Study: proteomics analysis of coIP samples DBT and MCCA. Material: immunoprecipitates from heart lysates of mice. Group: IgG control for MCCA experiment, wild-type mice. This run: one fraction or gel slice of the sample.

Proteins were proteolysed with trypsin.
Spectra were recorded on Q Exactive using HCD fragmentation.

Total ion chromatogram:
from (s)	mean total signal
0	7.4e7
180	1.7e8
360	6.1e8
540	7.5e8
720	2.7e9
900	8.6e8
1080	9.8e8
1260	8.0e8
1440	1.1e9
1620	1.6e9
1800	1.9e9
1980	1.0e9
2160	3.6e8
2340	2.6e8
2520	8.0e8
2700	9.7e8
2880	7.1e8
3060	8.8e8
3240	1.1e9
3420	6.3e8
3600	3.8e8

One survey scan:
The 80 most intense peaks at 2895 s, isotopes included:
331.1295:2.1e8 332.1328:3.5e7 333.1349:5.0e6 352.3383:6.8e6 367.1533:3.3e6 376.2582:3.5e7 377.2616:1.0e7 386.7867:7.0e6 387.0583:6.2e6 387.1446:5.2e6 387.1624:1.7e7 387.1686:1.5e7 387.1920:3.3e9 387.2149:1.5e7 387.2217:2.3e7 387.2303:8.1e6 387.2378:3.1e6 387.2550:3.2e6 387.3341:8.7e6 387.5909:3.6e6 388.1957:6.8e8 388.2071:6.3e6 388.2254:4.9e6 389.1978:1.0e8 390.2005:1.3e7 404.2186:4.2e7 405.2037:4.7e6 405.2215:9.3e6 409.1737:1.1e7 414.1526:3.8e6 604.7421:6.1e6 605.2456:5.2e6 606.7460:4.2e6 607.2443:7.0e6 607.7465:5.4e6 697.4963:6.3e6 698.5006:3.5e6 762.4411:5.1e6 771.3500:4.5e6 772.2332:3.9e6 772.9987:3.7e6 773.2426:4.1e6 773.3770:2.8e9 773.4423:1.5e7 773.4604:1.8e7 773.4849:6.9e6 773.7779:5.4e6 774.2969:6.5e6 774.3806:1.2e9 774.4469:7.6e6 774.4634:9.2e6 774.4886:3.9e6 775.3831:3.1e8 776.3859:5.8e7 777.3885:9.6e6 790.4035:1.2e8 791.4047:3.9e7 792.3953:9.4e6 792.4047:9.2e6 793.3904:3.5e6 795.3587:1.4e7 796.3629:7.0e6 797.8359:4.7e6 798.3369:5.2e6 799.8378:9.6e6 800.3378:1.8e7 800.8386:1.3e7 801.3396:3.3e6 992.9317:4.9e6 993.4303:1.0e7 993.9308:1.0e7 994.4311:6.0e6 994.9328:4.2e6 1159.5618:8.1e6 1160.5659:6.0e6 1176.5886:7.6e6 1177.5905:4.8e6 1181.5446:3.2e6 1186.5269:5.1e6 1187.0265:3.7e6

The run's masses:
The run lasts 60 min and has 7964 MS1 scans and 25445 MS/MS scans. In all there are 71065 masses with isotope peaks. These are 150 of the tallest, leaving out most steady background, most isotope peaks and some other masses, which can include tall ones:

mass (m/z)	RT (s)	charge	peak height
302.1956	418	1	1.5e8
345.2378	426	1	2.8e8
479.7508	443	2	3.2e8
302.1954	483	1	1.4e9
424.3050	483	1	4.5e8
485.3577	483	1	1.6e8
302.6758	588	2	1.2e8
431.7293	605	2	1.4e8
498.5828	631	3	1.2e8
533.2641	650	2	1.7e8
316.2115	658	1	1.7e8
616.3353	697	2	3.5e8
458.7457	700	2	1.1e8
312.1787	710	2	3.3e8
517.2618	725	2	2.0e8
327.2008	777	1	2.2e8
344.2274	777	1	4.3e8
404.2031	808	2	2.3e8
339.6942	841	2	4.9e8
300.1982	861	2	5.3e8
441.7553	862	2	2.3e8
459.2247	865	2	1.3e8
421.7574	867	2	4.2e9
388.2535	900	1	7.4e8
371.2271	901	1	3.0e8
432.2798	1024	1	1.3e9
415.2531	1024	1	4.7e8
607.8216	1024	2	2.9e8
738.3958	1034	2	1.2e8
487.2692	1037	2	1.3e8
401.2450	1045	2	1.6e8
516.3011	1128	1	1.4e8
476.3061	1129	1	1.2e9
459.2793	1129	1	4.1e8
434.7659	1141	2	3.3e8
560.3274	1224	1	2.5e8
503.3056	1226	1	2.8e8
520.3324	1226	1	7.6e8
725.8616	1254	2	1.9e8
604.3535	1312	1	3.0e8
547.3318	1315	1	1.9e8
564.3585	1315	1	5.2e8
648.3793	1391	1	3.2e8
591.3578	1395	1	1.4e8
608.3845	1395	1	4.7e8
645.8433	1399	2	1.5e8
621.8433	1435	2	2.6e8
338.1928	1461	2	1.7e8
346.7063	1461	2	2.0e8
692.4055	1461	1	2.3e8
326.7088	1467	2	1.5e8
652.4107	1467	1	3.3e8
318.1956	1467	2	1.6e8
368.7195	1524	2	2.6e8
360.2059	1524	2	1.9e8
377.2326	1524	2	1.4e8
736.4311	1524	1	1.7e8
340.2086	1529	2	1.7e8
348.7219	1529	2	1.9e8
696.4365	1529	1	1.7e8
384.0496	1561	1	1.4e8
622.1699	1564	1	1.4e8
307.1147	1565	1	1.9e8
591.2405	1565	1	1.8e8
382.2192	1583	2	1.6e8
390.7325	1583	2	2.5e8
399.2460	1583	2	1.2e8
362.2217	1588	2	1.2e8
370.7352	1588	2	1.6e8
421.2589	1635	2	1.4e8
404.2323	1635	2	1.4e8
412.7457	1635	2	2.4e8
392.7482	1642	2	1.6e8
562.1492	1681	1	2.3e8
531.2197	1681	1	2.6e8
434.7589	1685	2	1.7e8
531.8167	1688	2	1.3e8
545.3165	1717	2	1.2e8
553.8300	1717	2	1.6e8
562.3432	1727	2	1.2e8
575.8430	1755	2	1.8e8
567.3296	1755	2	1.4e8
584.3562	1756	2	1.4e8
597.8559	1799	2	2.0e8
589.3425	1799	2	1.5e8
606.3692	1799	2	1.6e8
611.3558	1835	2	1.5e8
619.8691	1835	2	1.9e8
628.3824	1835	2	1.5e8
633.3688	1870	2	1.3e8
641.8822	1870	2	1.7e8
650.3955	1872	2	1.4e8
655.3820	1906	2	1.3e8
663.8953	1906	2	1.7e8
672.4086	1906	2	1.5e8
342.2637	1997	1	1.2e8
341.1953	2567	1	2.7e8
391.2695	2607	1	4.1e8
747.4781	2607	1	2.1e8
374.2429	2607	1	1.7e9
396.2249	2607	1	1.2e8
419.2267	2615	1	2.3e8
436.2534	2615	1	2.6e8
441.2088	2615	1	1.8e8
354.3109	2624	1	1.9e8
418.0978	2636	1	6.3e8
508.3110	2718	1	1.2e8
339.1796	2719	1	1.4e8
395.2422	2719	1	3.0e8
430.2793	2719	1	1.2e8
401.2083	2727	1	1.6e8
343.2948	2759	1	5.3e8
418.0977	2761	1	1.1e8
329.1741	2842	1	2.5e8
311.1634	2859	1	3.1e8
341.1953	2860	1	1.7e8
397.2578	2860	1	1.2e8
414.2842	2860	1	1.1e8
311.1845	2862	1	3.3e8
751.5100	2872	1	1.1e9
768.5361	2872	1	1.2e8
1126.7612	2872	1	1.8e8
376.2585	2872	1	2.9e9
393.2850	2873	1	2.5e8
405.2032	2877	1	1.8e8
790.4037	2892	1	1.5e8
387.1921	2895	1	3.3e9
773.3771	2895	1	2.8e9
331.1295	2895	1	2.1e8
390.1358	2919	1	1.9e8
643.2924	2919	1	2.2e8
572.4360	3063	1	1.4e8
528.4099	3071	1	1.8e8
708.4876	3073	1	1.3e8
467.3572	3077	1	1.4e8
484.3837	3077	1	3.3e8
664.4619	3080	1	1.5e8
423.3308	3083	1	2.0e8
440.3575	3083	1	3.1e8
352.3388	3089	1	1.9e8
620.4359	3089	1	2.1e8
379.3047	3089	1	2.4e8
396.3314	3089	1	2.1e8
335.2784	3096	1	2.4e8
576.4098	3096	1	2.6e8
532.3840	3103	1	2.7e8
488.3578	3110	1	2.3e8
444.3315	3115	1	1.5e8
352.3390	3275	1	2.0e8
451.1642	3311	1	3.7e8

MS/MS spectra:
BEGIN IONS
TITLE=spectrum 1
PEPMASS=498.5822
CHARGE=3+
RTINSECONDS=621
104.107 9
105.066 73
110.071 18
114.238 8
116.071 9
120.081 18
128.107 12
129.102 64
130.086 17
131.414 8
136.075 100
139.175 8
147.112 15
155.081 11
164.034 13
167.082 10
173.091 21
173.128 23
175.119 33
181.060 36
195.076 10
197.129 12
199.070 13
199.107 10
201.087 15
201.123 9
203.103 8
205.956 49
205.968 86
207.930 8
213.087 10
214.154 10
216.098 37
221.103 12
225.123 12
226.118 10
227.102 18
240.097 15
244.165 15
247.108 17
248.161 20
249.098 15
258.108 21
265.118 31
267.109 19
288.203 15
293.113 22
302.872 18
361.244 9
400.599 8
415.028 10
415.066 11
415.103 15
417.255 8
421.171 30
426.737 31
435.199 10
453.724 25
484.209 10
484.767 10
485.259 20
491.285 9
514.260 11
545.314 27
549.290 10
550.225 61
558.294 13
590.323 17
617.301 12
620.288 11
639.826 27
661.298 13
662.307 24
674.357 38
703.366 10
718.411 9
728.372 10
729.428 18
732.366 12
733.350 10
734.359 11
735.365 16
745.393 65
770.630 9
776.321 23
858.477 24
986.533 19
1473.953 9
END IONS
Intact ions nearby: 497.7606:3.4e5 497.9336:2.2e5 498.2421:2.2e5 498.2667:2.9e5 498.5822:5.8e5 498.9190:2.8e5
Ranked matches:
* SQYEQLAEQNRK	0.99
Source protein: Keratin, type I cytoskeletal 10 (KRT10, P13645, Homo sapiens) (or a close relative), a common contaminant
Fragment assignments: 136.075 is imm Y, 745.393 is y6, 129.102 is y1-H2O, 674.357 is y5, 216.098 is b2, 421.171 is internal QYE, 639.826 is y10^2, 545.314 is y4, 858.477 is y7, 485.259 is y8-NH3^2, 986.533 is y8, 130.086 is y1-NH3, 147.112 is y1, 558.294 is y9^2, 199.070 is b2-NH3, 549.290 is y9-H2O^2, 484.767 is y8-H2O^2, 728.372 is y6-NH3, 417.255 is y3

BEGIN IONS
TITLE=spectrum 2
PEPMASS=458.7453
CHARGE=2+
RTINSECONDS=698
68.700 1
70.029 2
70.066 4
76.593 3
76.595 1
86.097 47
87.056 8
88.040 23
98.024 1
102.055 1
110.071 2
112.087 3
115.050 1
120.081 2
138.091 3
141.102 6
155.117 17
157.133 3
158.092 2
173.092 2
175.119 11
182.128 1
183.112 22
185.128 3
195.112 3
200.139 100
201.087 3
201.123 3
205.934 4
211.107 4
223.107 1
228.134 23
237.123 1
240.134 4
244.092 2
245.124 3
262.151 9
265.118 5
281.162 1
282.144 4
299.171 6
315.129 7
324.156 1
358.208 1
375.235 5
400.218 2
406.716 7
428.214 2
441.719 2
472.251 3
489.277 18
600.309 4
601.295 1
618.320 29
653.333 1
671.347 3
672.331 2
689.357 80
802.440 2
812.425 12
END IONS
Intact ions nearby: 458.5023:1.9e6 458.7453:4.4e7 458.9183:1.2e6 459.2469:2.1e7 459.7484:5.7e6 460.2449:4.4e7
Ranked matches:
* NLAENISR	0.99
Source protein: Glycogen phosphorylase, muscle form (Pygm, Q9WUB3) (or a close relative)
Fragment assignments: 200.139 is a2, 689.357 is y6, 86.097 is imm L/I, 618.320 is y5, 228.134 is b2, 183.112 is internal IS-H2O, 489.277 is y4, 175.119 is y1, 262.151 is y2, 87.056 is a1, 315.129 is internal AEN, 299.171 is b3, 375.235 is y3, 211.107 is b2-NH3, 600.309 is y5-H2O, 282.144 is b3-NH3, 157.133 is internal LA-CO, 201.087 is internal AE, 245.124 is y2-NH3, 201.123 is internal IS, 472.251 is y4-NH3, 671.347 is y6-H2O, 112.087 is imm R-NH3, 185.128 is internal LA, 400.218 is a4, 244.092 is internal EN, 672.331 is y6-NH3, 802.440 is y7, 158.092 is y1-NH3, 173.092 is internal AE-CO, 428.214 is b4, 601.295 is y5-NH3, 358.208 is y3-NH3, 281.162 is b3-H2O, 102.055 is imm E

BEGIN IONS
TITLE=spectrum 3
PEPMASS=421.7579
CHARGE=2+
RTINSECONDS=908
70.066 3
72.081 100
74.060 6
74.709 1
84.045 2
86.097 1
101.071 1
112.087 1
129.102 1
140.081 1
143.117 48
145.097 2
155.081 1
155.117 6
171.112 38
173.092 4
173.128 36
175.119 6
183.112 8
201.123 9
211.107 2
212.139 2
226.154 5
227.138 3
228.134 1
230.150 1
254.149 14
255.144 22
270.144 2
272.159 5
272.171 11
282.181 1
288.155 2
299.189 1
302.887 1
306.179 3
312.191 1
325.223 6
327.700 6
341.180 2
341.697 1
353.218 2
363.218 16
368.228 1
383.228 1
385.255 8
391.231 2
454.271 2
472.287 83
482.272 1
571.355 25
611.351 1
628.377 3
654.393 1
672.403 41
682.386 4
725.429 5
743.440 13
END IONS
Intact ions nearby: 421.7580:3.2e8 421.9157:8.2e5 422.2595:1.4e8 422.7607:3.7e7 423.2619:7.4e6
Ranked matches:
* VATVSLPR	0.99
Source protein: Trypsin (P00761, Sus scrofa), a common contaminant
Fragment assignments: 72.081 is imm V, 472.287 is y4, 143.117 is a2, 672.403 is y6, 171.112 is b2, 173.128 is internal TV-CO, 255.144 is y2-NH3, 363.218 is y7-H2O^2, 254.149 is b3-H2O, 743.440 is y7, 272.171 is y2, 201.123 is internal TV, 385.255 is y3, 183.112 is internal TV-H2O, 74.060 is imm T, 175.119 is y1, 327.700 is y6-H2O^2, 725.429 is y7-H2O, 272.159 is b3, 173.092 is internal AT, 70.066 is imm P, 288.155 is internal TVS, 270.144 is internal TVS-H2O, 145.097 is internal AT-CO, 353.218 is b4-H2O, 454.271 is y4-H2O, 112.087 is imm R-NH3, 654.393 is y6-H2O, 368.228 is y3-NH3, 86.097 is imm L/I, 228.134 is y4-NH3^2, 155.081 is internal AT-H2O

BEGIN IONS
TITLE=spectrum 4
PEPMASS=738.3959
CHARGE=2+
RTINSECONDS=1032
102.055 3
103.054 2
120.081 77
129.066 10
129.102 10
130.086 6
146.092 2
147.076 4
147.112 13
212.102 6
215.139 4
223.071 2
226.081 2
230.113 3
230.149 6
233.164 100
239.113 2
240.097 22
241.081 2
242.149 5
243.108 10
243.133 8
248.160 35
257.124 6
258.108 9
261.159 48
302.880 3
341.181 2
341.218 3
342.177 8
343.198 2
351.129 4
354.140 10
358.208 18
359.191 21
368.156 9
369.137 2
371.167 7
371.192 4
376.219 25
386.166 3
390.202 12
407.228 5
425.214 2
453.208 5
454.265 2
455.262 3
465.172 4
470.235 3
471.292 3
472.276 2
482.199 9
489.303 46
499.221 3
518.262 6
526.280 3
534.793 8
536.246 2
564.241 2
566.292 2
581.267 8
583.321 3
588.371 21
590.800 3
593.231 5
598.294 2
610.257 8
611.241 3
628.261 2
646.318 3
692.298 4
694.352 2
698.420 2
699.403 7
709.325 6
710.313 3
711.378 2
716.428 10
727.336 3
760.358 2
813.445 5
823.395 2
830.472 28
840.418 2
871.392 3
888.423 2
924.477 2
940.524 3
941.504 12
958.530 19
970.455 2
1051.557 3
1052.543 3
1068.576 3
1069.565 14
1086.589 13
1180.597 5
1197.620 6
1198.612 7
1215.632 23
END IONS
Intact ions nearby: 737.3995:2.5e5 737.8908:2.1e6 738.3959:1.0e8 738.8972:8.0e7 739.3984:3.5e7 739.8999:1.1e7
Ranked matches:
* FLEQQNQVLQTK	0.99
Source protein: Keratin, type II cytoskeletal 1 (KRT1, P04264, Homo sapiens) (or a close relative), a common contaminant
Fragment assignments: 233.164 is a2, 120.081 is imm F, 261.159 is b2, 489.303 is y4, 248.160 is y2, 830.472 is y7, 376.219 is y3, 1215.632 is y10, 240.097 is internal EQ-H2O, 359.191 is y3-NH3, 588.371 is y5, 958.530 is y8, 358.208 is y3-H2O, 1069.565 is y9-NH3, 1086.589 is y9, 147.112 is y1, 941.504 is y8-NH3, 390.202 is b3, 716.428 is y6, 243.108 is internal QN, 129.102 is y1-H2O, 368.156 is internal EQQ-H2O, 258.108 is internal EQ, 534.793 is y9-H2O^2, 243.133 is internal LE, 342.177 is internal NQV, 1198.612 is y10-NH3, 371.167 is internal QQN, 699.403 is y6-NH3, 257.124 is internal QQ, 212.102 is internal QT-H2O, 230.149 is y2-H2O, 130.086 is y1-NH3, 1197.620 is y10-H2O, 518.262 is b4, 407.228 is y7-NH3^2, 242.149 is internal LQ, 813.445 is y7-NH3, 371.192 is internal LEQ, 215.139 is internal LE-CO, 455.262 is internal NQVL, 940.524 is y8-H2O, 102.055 is imm E, 471.292 is y4-H2O, 386.166 is internal EQQ, 470.235 is internal QNQV, 230.113 is internal QT, 1068.576 is y9-H2O, 871.392 is b7-NH3, 341.218 is internal QVL, 646.318 is b5, 888.423 is b7, 343.198 is internal LQT, 760.358 is b6, 472.276 is y4-NH3, 970.455 is b8-NH3, 698.420 is y6-H2O

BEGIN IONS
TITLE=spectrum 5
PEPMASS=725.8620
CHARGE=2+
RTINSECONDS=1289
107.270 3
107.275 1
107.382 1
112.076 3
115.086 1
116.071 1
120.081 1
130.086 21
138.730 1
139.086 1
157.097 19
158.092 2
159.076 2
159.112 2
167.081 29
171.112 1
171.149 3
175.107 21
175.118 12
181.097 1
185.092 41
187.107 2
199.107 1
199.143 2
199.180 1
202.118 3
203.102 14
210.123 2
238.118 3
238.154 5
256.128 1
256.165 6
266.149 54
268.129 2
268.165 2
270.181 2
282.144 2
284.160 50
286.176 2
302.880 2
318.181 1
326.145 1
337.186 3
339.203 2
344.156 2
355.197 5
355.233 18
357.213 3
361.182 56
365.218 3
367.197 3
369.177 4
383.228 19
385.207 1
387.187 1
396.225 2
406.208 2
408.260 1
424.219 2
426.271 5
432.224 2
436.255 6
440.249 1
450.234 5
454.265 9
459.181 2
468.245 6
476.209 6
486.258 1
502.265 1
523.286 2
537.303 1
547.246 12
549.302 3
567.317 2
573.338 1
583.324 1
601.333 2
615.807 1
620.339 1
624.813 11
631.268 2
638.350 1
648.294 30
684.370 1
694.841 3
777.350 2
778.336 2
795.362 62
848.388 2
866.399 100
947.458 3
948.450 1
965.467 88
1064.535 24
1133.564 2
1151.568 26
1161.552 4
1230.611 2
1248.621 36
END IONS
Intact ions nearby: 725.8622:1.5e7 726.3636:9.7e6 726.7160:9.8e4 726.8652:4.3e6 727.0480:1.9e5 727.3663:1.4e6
Ranked matches:
* TTPSVVAFTADGER	0.99
Source protein: Stress-70 protein, mitochondrial (Hspa9, P38647)
Fragment assignments: 866.399 is y8, 965.467 is y9, 795.362 is y7, 361.182 is y3, 266.149 is internal PSV-H2O, 284.160 is internal PSV, 185.092 is b2-H2O, 1248.621 is y12, 648.294 is y6, 1151.568 is y11, 1064.535 is y10, 175.107 is a2, 383.228 is internal PSVV, 203.102 is b2, 547.246 is y5, 175.118 is y1, 624.813 is y12^2, 454.265 is internal PSVVA, 476.209 is y4, 468.245 is b5-H2O, 369.177 is b4-H2O, 171.149 is internal VV-CO, 357.213 is internal SVVA, 947.458 is y9-H2O, 199.143 is internal VV, 848.388 is y8-H2O, 282.144 is b3-H2O, 1230.611 is y12-H2O, 286.176 is internal SVV, 187.107 is internal SV, 777.350 is y7-H2O, 601.333 is internal PSVVAF, 159.112 is internal SV-CO, 270.181 is internal VVA, 1133.564 is y11-H2O, 268.165 is internal SVV-H2O, 567.317 is b6-H2O, 158.092 is y1-NH3, 778.336 is y7-NH3, 344.156 is y3-NH3, 631.268 is y6-NH3, 459.181 is y4-NH3, 385.207 is internal TPSV, 199.107 is internal TP, 181.097 is internal TP-H2O, 486.258 is b5, 171.112 is internal VA, 120.081 is imm F, 615.807 is y12-H2O^2, 318.181 is internal VAF, 638.350 is b7-H2O, 387.187 is b4

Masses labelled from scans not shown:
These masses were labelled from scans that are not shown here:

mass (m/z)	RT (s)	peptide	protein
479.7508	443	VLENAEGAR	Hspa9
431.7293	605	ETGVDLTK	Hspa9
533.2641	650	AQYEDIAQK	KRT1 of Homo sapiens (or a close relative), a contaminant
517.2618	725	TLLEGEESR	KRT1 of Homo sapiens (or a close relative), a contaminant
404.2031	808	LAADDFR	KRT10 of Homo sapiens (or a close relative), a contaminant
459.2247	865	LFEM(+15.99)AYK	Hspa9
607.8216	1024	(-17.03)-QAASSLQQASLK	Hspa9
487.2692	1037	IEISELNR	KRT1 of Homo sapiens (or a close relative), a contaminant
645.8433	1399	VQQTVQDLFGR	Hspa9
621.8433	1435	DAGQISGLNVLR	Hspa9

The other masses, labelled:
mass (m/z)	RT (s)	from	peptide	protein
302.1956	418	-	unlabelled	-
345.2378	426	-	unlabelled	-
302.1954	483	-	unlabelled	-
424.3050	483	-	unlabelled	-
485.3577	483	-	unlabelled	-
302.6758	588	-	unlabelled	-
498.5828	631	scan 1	SQYEQLAEQNRK	KRT10 of Homo sapiens (or a close relative), a contaminant
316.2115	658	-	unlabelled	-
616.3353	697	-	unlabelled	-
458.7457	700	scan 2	NLAENISR	Pygm (or a close relative)
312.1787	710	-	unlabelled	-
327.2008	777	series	probably an ethoxylated polymer, in a series with steps of C2H4O	-
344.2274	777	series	probably an ethoxylated polymer, in a series with steps of C2H4O	-
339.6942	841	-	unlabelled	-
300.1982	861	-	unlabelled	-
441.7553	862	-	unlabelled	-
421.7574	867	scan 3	VATVSLPR	Trypsin (P00761) of Sus scrofa, a contaminant
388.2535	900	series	probably an ethoxylated polymer, in a series with steps of C2H4O	-
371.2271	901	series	probably an ethoxylated polymer, in a series with steps of C2H4O	-
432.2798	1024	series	probably an ethoxylated polymer, in a series with steps of C2H4O	-
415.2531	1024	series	probably an ethoxylated polymer, in a series with steps of C2H4O	-
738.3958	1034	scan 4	FLEQQNQVLQTK	KRT1 of Homo sapiens (or a close relative), a contaminant
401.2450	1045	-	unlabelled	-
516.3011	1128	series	probably an ethoxylated polymer, in a series with steps of C2H4O	-
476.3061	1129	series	probably an ethoxylated polymer, in a series with steps of C2H4O	-
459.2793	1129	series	probably an ethoxylated polymer, in a series with steps of C2H4O	-
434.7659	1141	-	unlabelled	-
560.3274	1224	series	probably an ethoxylated polymer, in a series with steps of C2H4O	-
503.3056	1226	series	probably an ethoxylated polymer, in a series with steps of C2H4O	-
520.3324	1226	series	probably an ethoxylated polymer, in a series with steps of C2H4O	-
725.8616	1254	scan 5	TTPSVVAFTADGER	Hspa9
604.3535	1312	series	probably an ethoxylated polymer, in a series with steps of C2H4O	-
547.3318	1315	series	probably an ethoxylated polymer, in a series with steps of C2H4O	-
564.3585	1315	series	probably an ethoxylated polymer, in a series with steps of C2H4O	-
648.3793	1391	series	probably an ethoxylated polymer, in a series with steps of C2H4O	-
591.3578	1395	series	probably an ethoxylated polymer, in a series with steps of C2H4O	-
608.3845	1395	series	probably an ethoxylated polymer, in a series with steps of C2H4O	-
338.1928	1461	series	probably an ethoxylated polymer, in a series with steps of C2H4O	-
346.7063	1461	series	probably an ethoxylated polymer, in a series with steps of C2H4O	-
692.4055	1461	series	probably an ethoxylated polymer, in a series with steps of C2H4O	-
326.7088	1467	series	probably an ethoxylated polymer, in a series with steps of C2H4O	-
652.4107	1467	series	probably an ethoxylated polymer, in a series with steps of C2H4O	-
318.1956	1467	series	probably an ethoxylated polymer, in a series with steps of C2H4O	-
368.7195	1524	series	probably an ethoxylated polymer, in a series with steps of C2H4O	-
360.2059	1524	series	probably an ethoxylated polymer, in a series with steps of C2H4O	-
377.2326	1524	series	probably an ethoxylated polymer, in a series with steps of C2H4O	-
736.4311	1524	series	probably an ethoxylated polymer, in a series with steps of C2H4O	-
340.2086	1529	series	probably an ethoxylated polymer, in a series with steps of C2H4O	-
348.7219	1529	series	probably an ethoxylated polymer, in a series with steps of C2H4O	-
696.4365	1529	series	probably an ethoxylated polymer, in a series with steps of C2H4O	-
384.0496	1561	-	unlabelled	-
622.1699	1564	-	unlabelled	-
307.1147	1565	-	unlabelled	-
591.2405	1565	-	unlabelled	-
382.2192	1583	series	probably an ethoxylated polymer, in a series with steps of C2H4O	-
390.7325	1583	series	probably an ethoxylated polymer, in a series with steps of C2H4O	-
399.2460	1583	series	probably an ethoxylated polymer, in a series with steps of C2H4O	-
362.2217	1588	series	probably an ethoxylated polymer, in a series with steps of C2H4O	-
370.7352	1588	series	probably an ethoxylated polymer, in a series with steps of C2H4O	-
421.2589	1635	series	probably an ethoxylated polymer, in a series with steps of C2H4O	-
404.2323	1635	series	probably an ethoxylated polymer, in a series with steps of C2H4O	-
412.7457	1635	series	probably an ethoxylated polymer, in a series with steps of C2H4O	-
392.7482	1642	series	probably an ethoxylated polymer, in a series with steps of C2H4O	-
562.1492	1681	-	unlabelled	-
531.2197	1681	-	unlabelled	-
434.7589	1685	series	probably an ethoxylated polymer, in a series with steps of C2H4O	-
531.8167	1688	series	probably an ethoxylated polymer, in a series with steps of C2H4O	-
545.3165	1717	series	probably an ethoxylated polymer, in a series with steps of C2H4O	-
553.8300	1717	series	probably an ethoxylated polymer, in a series with steps of C2H4O	-
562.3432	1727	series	probably an ethoxylated polymer, in a series with steps of C2H4O	-
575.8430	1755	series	probably an ethoxylated polymer, in a series with steps of C2H4O	-
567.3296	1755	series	probably an ethoxylated polymer, in a series with steps of C2H4O	-
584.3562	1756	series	probably an ethoxylated polymer, in a series with steps of C2H4O	-
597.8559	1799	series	probably an ethoxylated polymer, in a series with steps of C2H4O	-
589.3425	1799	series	probably an ethoxylated polymer, in a series with steps of C2H4O	-
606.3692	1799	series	probably an ethoxylated polymer, in a series with steps of C2H4O	-
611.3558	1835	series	probably an ethoxylated polymer, in a series with steps of C2H4O	-
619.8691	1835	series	probably an ethoxylated polymer, in a series with steps of C2H4O	-
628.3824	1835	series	probably an ethoxylated polymer, in a series with steps of C2H4O	-
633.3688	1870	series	probably an ethoxylated polymer, in a series with steps of C2H4O	-
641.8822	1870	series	probably an ethoxylated polymer, in a series with steps of C2H4O	-
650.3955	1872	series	probably an ethoxylated polymer, in a series with steps of C2H4O	-
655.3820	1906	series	probably an ethoxylated polymer, in a series with steps of C2H4O	-
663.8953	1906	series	probably an ethoxylated polymer, in a series with steps of C2H4O	-
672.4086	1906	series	probably an ethoxylated polymer, in a series with steps of C2H4O	-
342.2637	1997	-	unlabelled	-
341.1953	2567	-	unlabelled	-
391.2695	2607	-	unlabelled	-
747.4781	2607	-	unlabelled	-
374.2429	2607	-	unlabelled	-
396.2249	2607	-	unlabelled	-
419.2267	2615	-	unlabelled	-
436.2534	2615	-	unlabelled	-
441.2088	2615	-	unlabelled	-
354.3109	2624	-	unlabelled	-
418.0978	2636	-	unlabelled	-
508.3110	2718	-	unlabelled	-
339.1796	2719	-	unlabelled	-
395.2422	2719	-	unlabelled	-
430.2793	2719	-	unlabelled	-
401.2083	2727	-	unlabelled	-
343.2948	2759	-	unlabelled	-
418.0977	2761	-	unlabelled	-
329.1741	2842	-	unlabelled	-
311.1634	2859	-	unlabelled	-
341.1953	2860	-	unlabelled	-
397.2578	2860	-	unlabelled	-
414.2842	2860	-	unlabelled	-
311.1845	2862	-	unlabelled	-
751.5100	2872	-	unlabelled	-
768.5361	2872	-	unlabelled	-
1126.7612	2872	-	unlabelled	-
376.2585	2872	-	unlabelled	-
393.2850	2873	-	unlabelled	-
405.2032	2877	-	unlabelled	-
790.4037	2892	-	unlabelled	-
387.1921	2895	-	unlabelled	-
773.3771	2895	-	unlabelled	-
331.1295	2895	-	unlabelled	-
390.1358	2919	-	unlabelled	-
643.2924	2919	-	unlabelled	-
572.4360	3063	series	probably an ethoxylated polymer, in a series with steps of C2H4O	-
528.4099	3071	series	probably an ethoxylated polymer, in a series with steps of C2H4O	-
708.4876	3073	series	probably an ethoxylated polymer, in a series with steps of C2H4O	-
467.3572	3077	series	probably an ethoxylated polymer, in a series with steps of C2H4O	-
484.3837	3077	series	probably an ethoxylated polymer, in a series with steps of C2H4O	-
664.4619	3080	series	probably an ethoxylated polymer, in a series with steps of C2H4O	-
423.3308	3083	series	probably an ethoxylated polymer, in a series with steps of C2H4O	-
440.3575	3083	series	probably an ethoxylated polymer, in a series with steps of C2H4O	-
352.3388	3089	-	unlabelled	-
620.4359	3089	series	probably an ethoxylated polymer, in a series with steps of C2H4O	-
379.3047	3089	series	probably an ethoxylated polymer, in a series with steps of C2H4O	-
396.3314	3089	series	probably an ethoxylated polymer, in a series with steps of C2H4O	-
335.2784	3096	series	probably an ethoxylated polymer, in a series with steps of C2H4O	-
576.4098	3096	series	probably an ethoxylated polymer, in a series with steps of C2H4O	-
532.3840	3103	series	probably an ethoxylated polymer, in a series with steps of C2H4O	-
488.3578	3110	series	probably an ethoxylated polymer, in a series with steps of C2H4O	-
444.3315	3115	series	probably an ethoxylated polymer, in a series with steps of C2H4O	-
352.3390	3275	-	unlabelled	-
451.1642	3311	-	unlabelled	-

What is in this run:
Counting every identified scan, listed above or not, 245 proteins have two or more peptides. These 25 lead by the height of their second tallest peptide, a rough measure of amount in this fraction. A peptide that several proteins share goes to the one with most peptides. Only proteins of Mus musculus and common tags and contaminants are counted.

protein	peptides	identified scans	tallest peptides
Stress-70 protein, mitochondrial (Hspa9, P38647)	73	502	3.2e8 2.9e8 2.6e8
Keratin, type II cytoskeletal 1 (KRT1, P04264, Homo sapiens), a common contaminant	48	177	2.0e8 1.7e8 1.3e8
Keratin, type I cytoskeletal 10 (KRT10, P13645, Homo sapiens), a common contaminant	33	151	2.3e8 1.7e8 1.2e8
Keratin, type II cytoskeletal 2 epidermal (KRT2, P35908, Homo sapiens), a common contaminant	38	95	1.6e8 9.9e7 9.1e7
Immunoglobulin heavy constant mu (Ighm, P01872)	21	63	9.3e7 7.0e7 6.6e7
Sarcoplasmic/endoplasmic reticulum calcium ATPase 2 (Atp2a2, O55143)	55	227	6.5e7 6.4e7 5.6e7
Heat shock cognate 71 kDa protein (Hspa8, P63017)	37	98	6.4e7 5.9e7 3.7e7
Trifunctional enzyme subunit alpha, mitochondrial (Hadha, Q8BMS1)	29	90	8.5e7 5.9e7 5.6e7
Glycogen phosphorylase, muscle form (Pygm, Q9WUB3)	55	121	1.1e8 5.6e7 3.4e7
Trypsin (P00761, Sus scrofa), a common contaminant	7	71	4.2e9 5.1e7 2.4e6
Keratin, type I cytoskeletal 9 (KRT9, P35527, Homo sapiens), a common contaminant	26	63	2.7e8 4.0e7 2.9e7
Myosin-6 (Myh6, Q02566)	86	182	4.6e7 3.7e7 3.2e7
Carnitine O-palmitoyltransferase 1, muscle isoform (Cpt1b, Q924X2)	28	74	8.2e7 3.6e7 2.7e7
ADP/ATP translocase 1 (Slc25a4, P48962)	17	31	6.2e7 3.6e7 2.6e7
Endoplasmic reticulum chaperone BiP (Hspa5, P20029)	34	73	3.6e7 3.4e7 3.0e7
Alpha-actinin-2 (Actn2, Q9JI91)	40	114	4.1e7 2.8e7 2.7e7
Glycogen phosphorylase, brain form (Pygb, Q8CI94)	31	51	2.9e7 2.7e7 2.4e7
Heterogeneous nuclear ribonucleoprotein U (Hnrnpu, Q8VEK3)	21	31	2.7e7 2.5e7 1.3e7
ATP synthase F(1) complex subunit alpha, mitochondrial (Atp5f1a, Q03265)	30	77	4.0e7 2.4e7 2.3e7
Succinate dehydrogenase [ubiquinone] flavoprotein subunit, mitochondrial (Sdha, Q8K2B3)	20	39	2.4e7 2.3e7 2.2e7
Isocitrate dehydrogenase [NADP], mitochondrial (Idh2, P54071)	15	23	3.0e7 2.2e7 2.2e7
Igk protein (Igk, Q58EU8)	12	23	2.2e7 2.2e7 1.6e7
Aconitate hydratase, mitochondrial (Aco2, Q99KI0)	24	61	3.6e7 2.1e7 1.9e7
ATP-dependent 6-phosphofructokinase, muscle type (Pfkm, P47857)	20	31	2.4e7 1.9e7 1.3e7
Actin, alpha cardiac muscle 1 (Actc1, P68033) (or a close relative)	14	24	3.0e7 1.8e7 1.5e7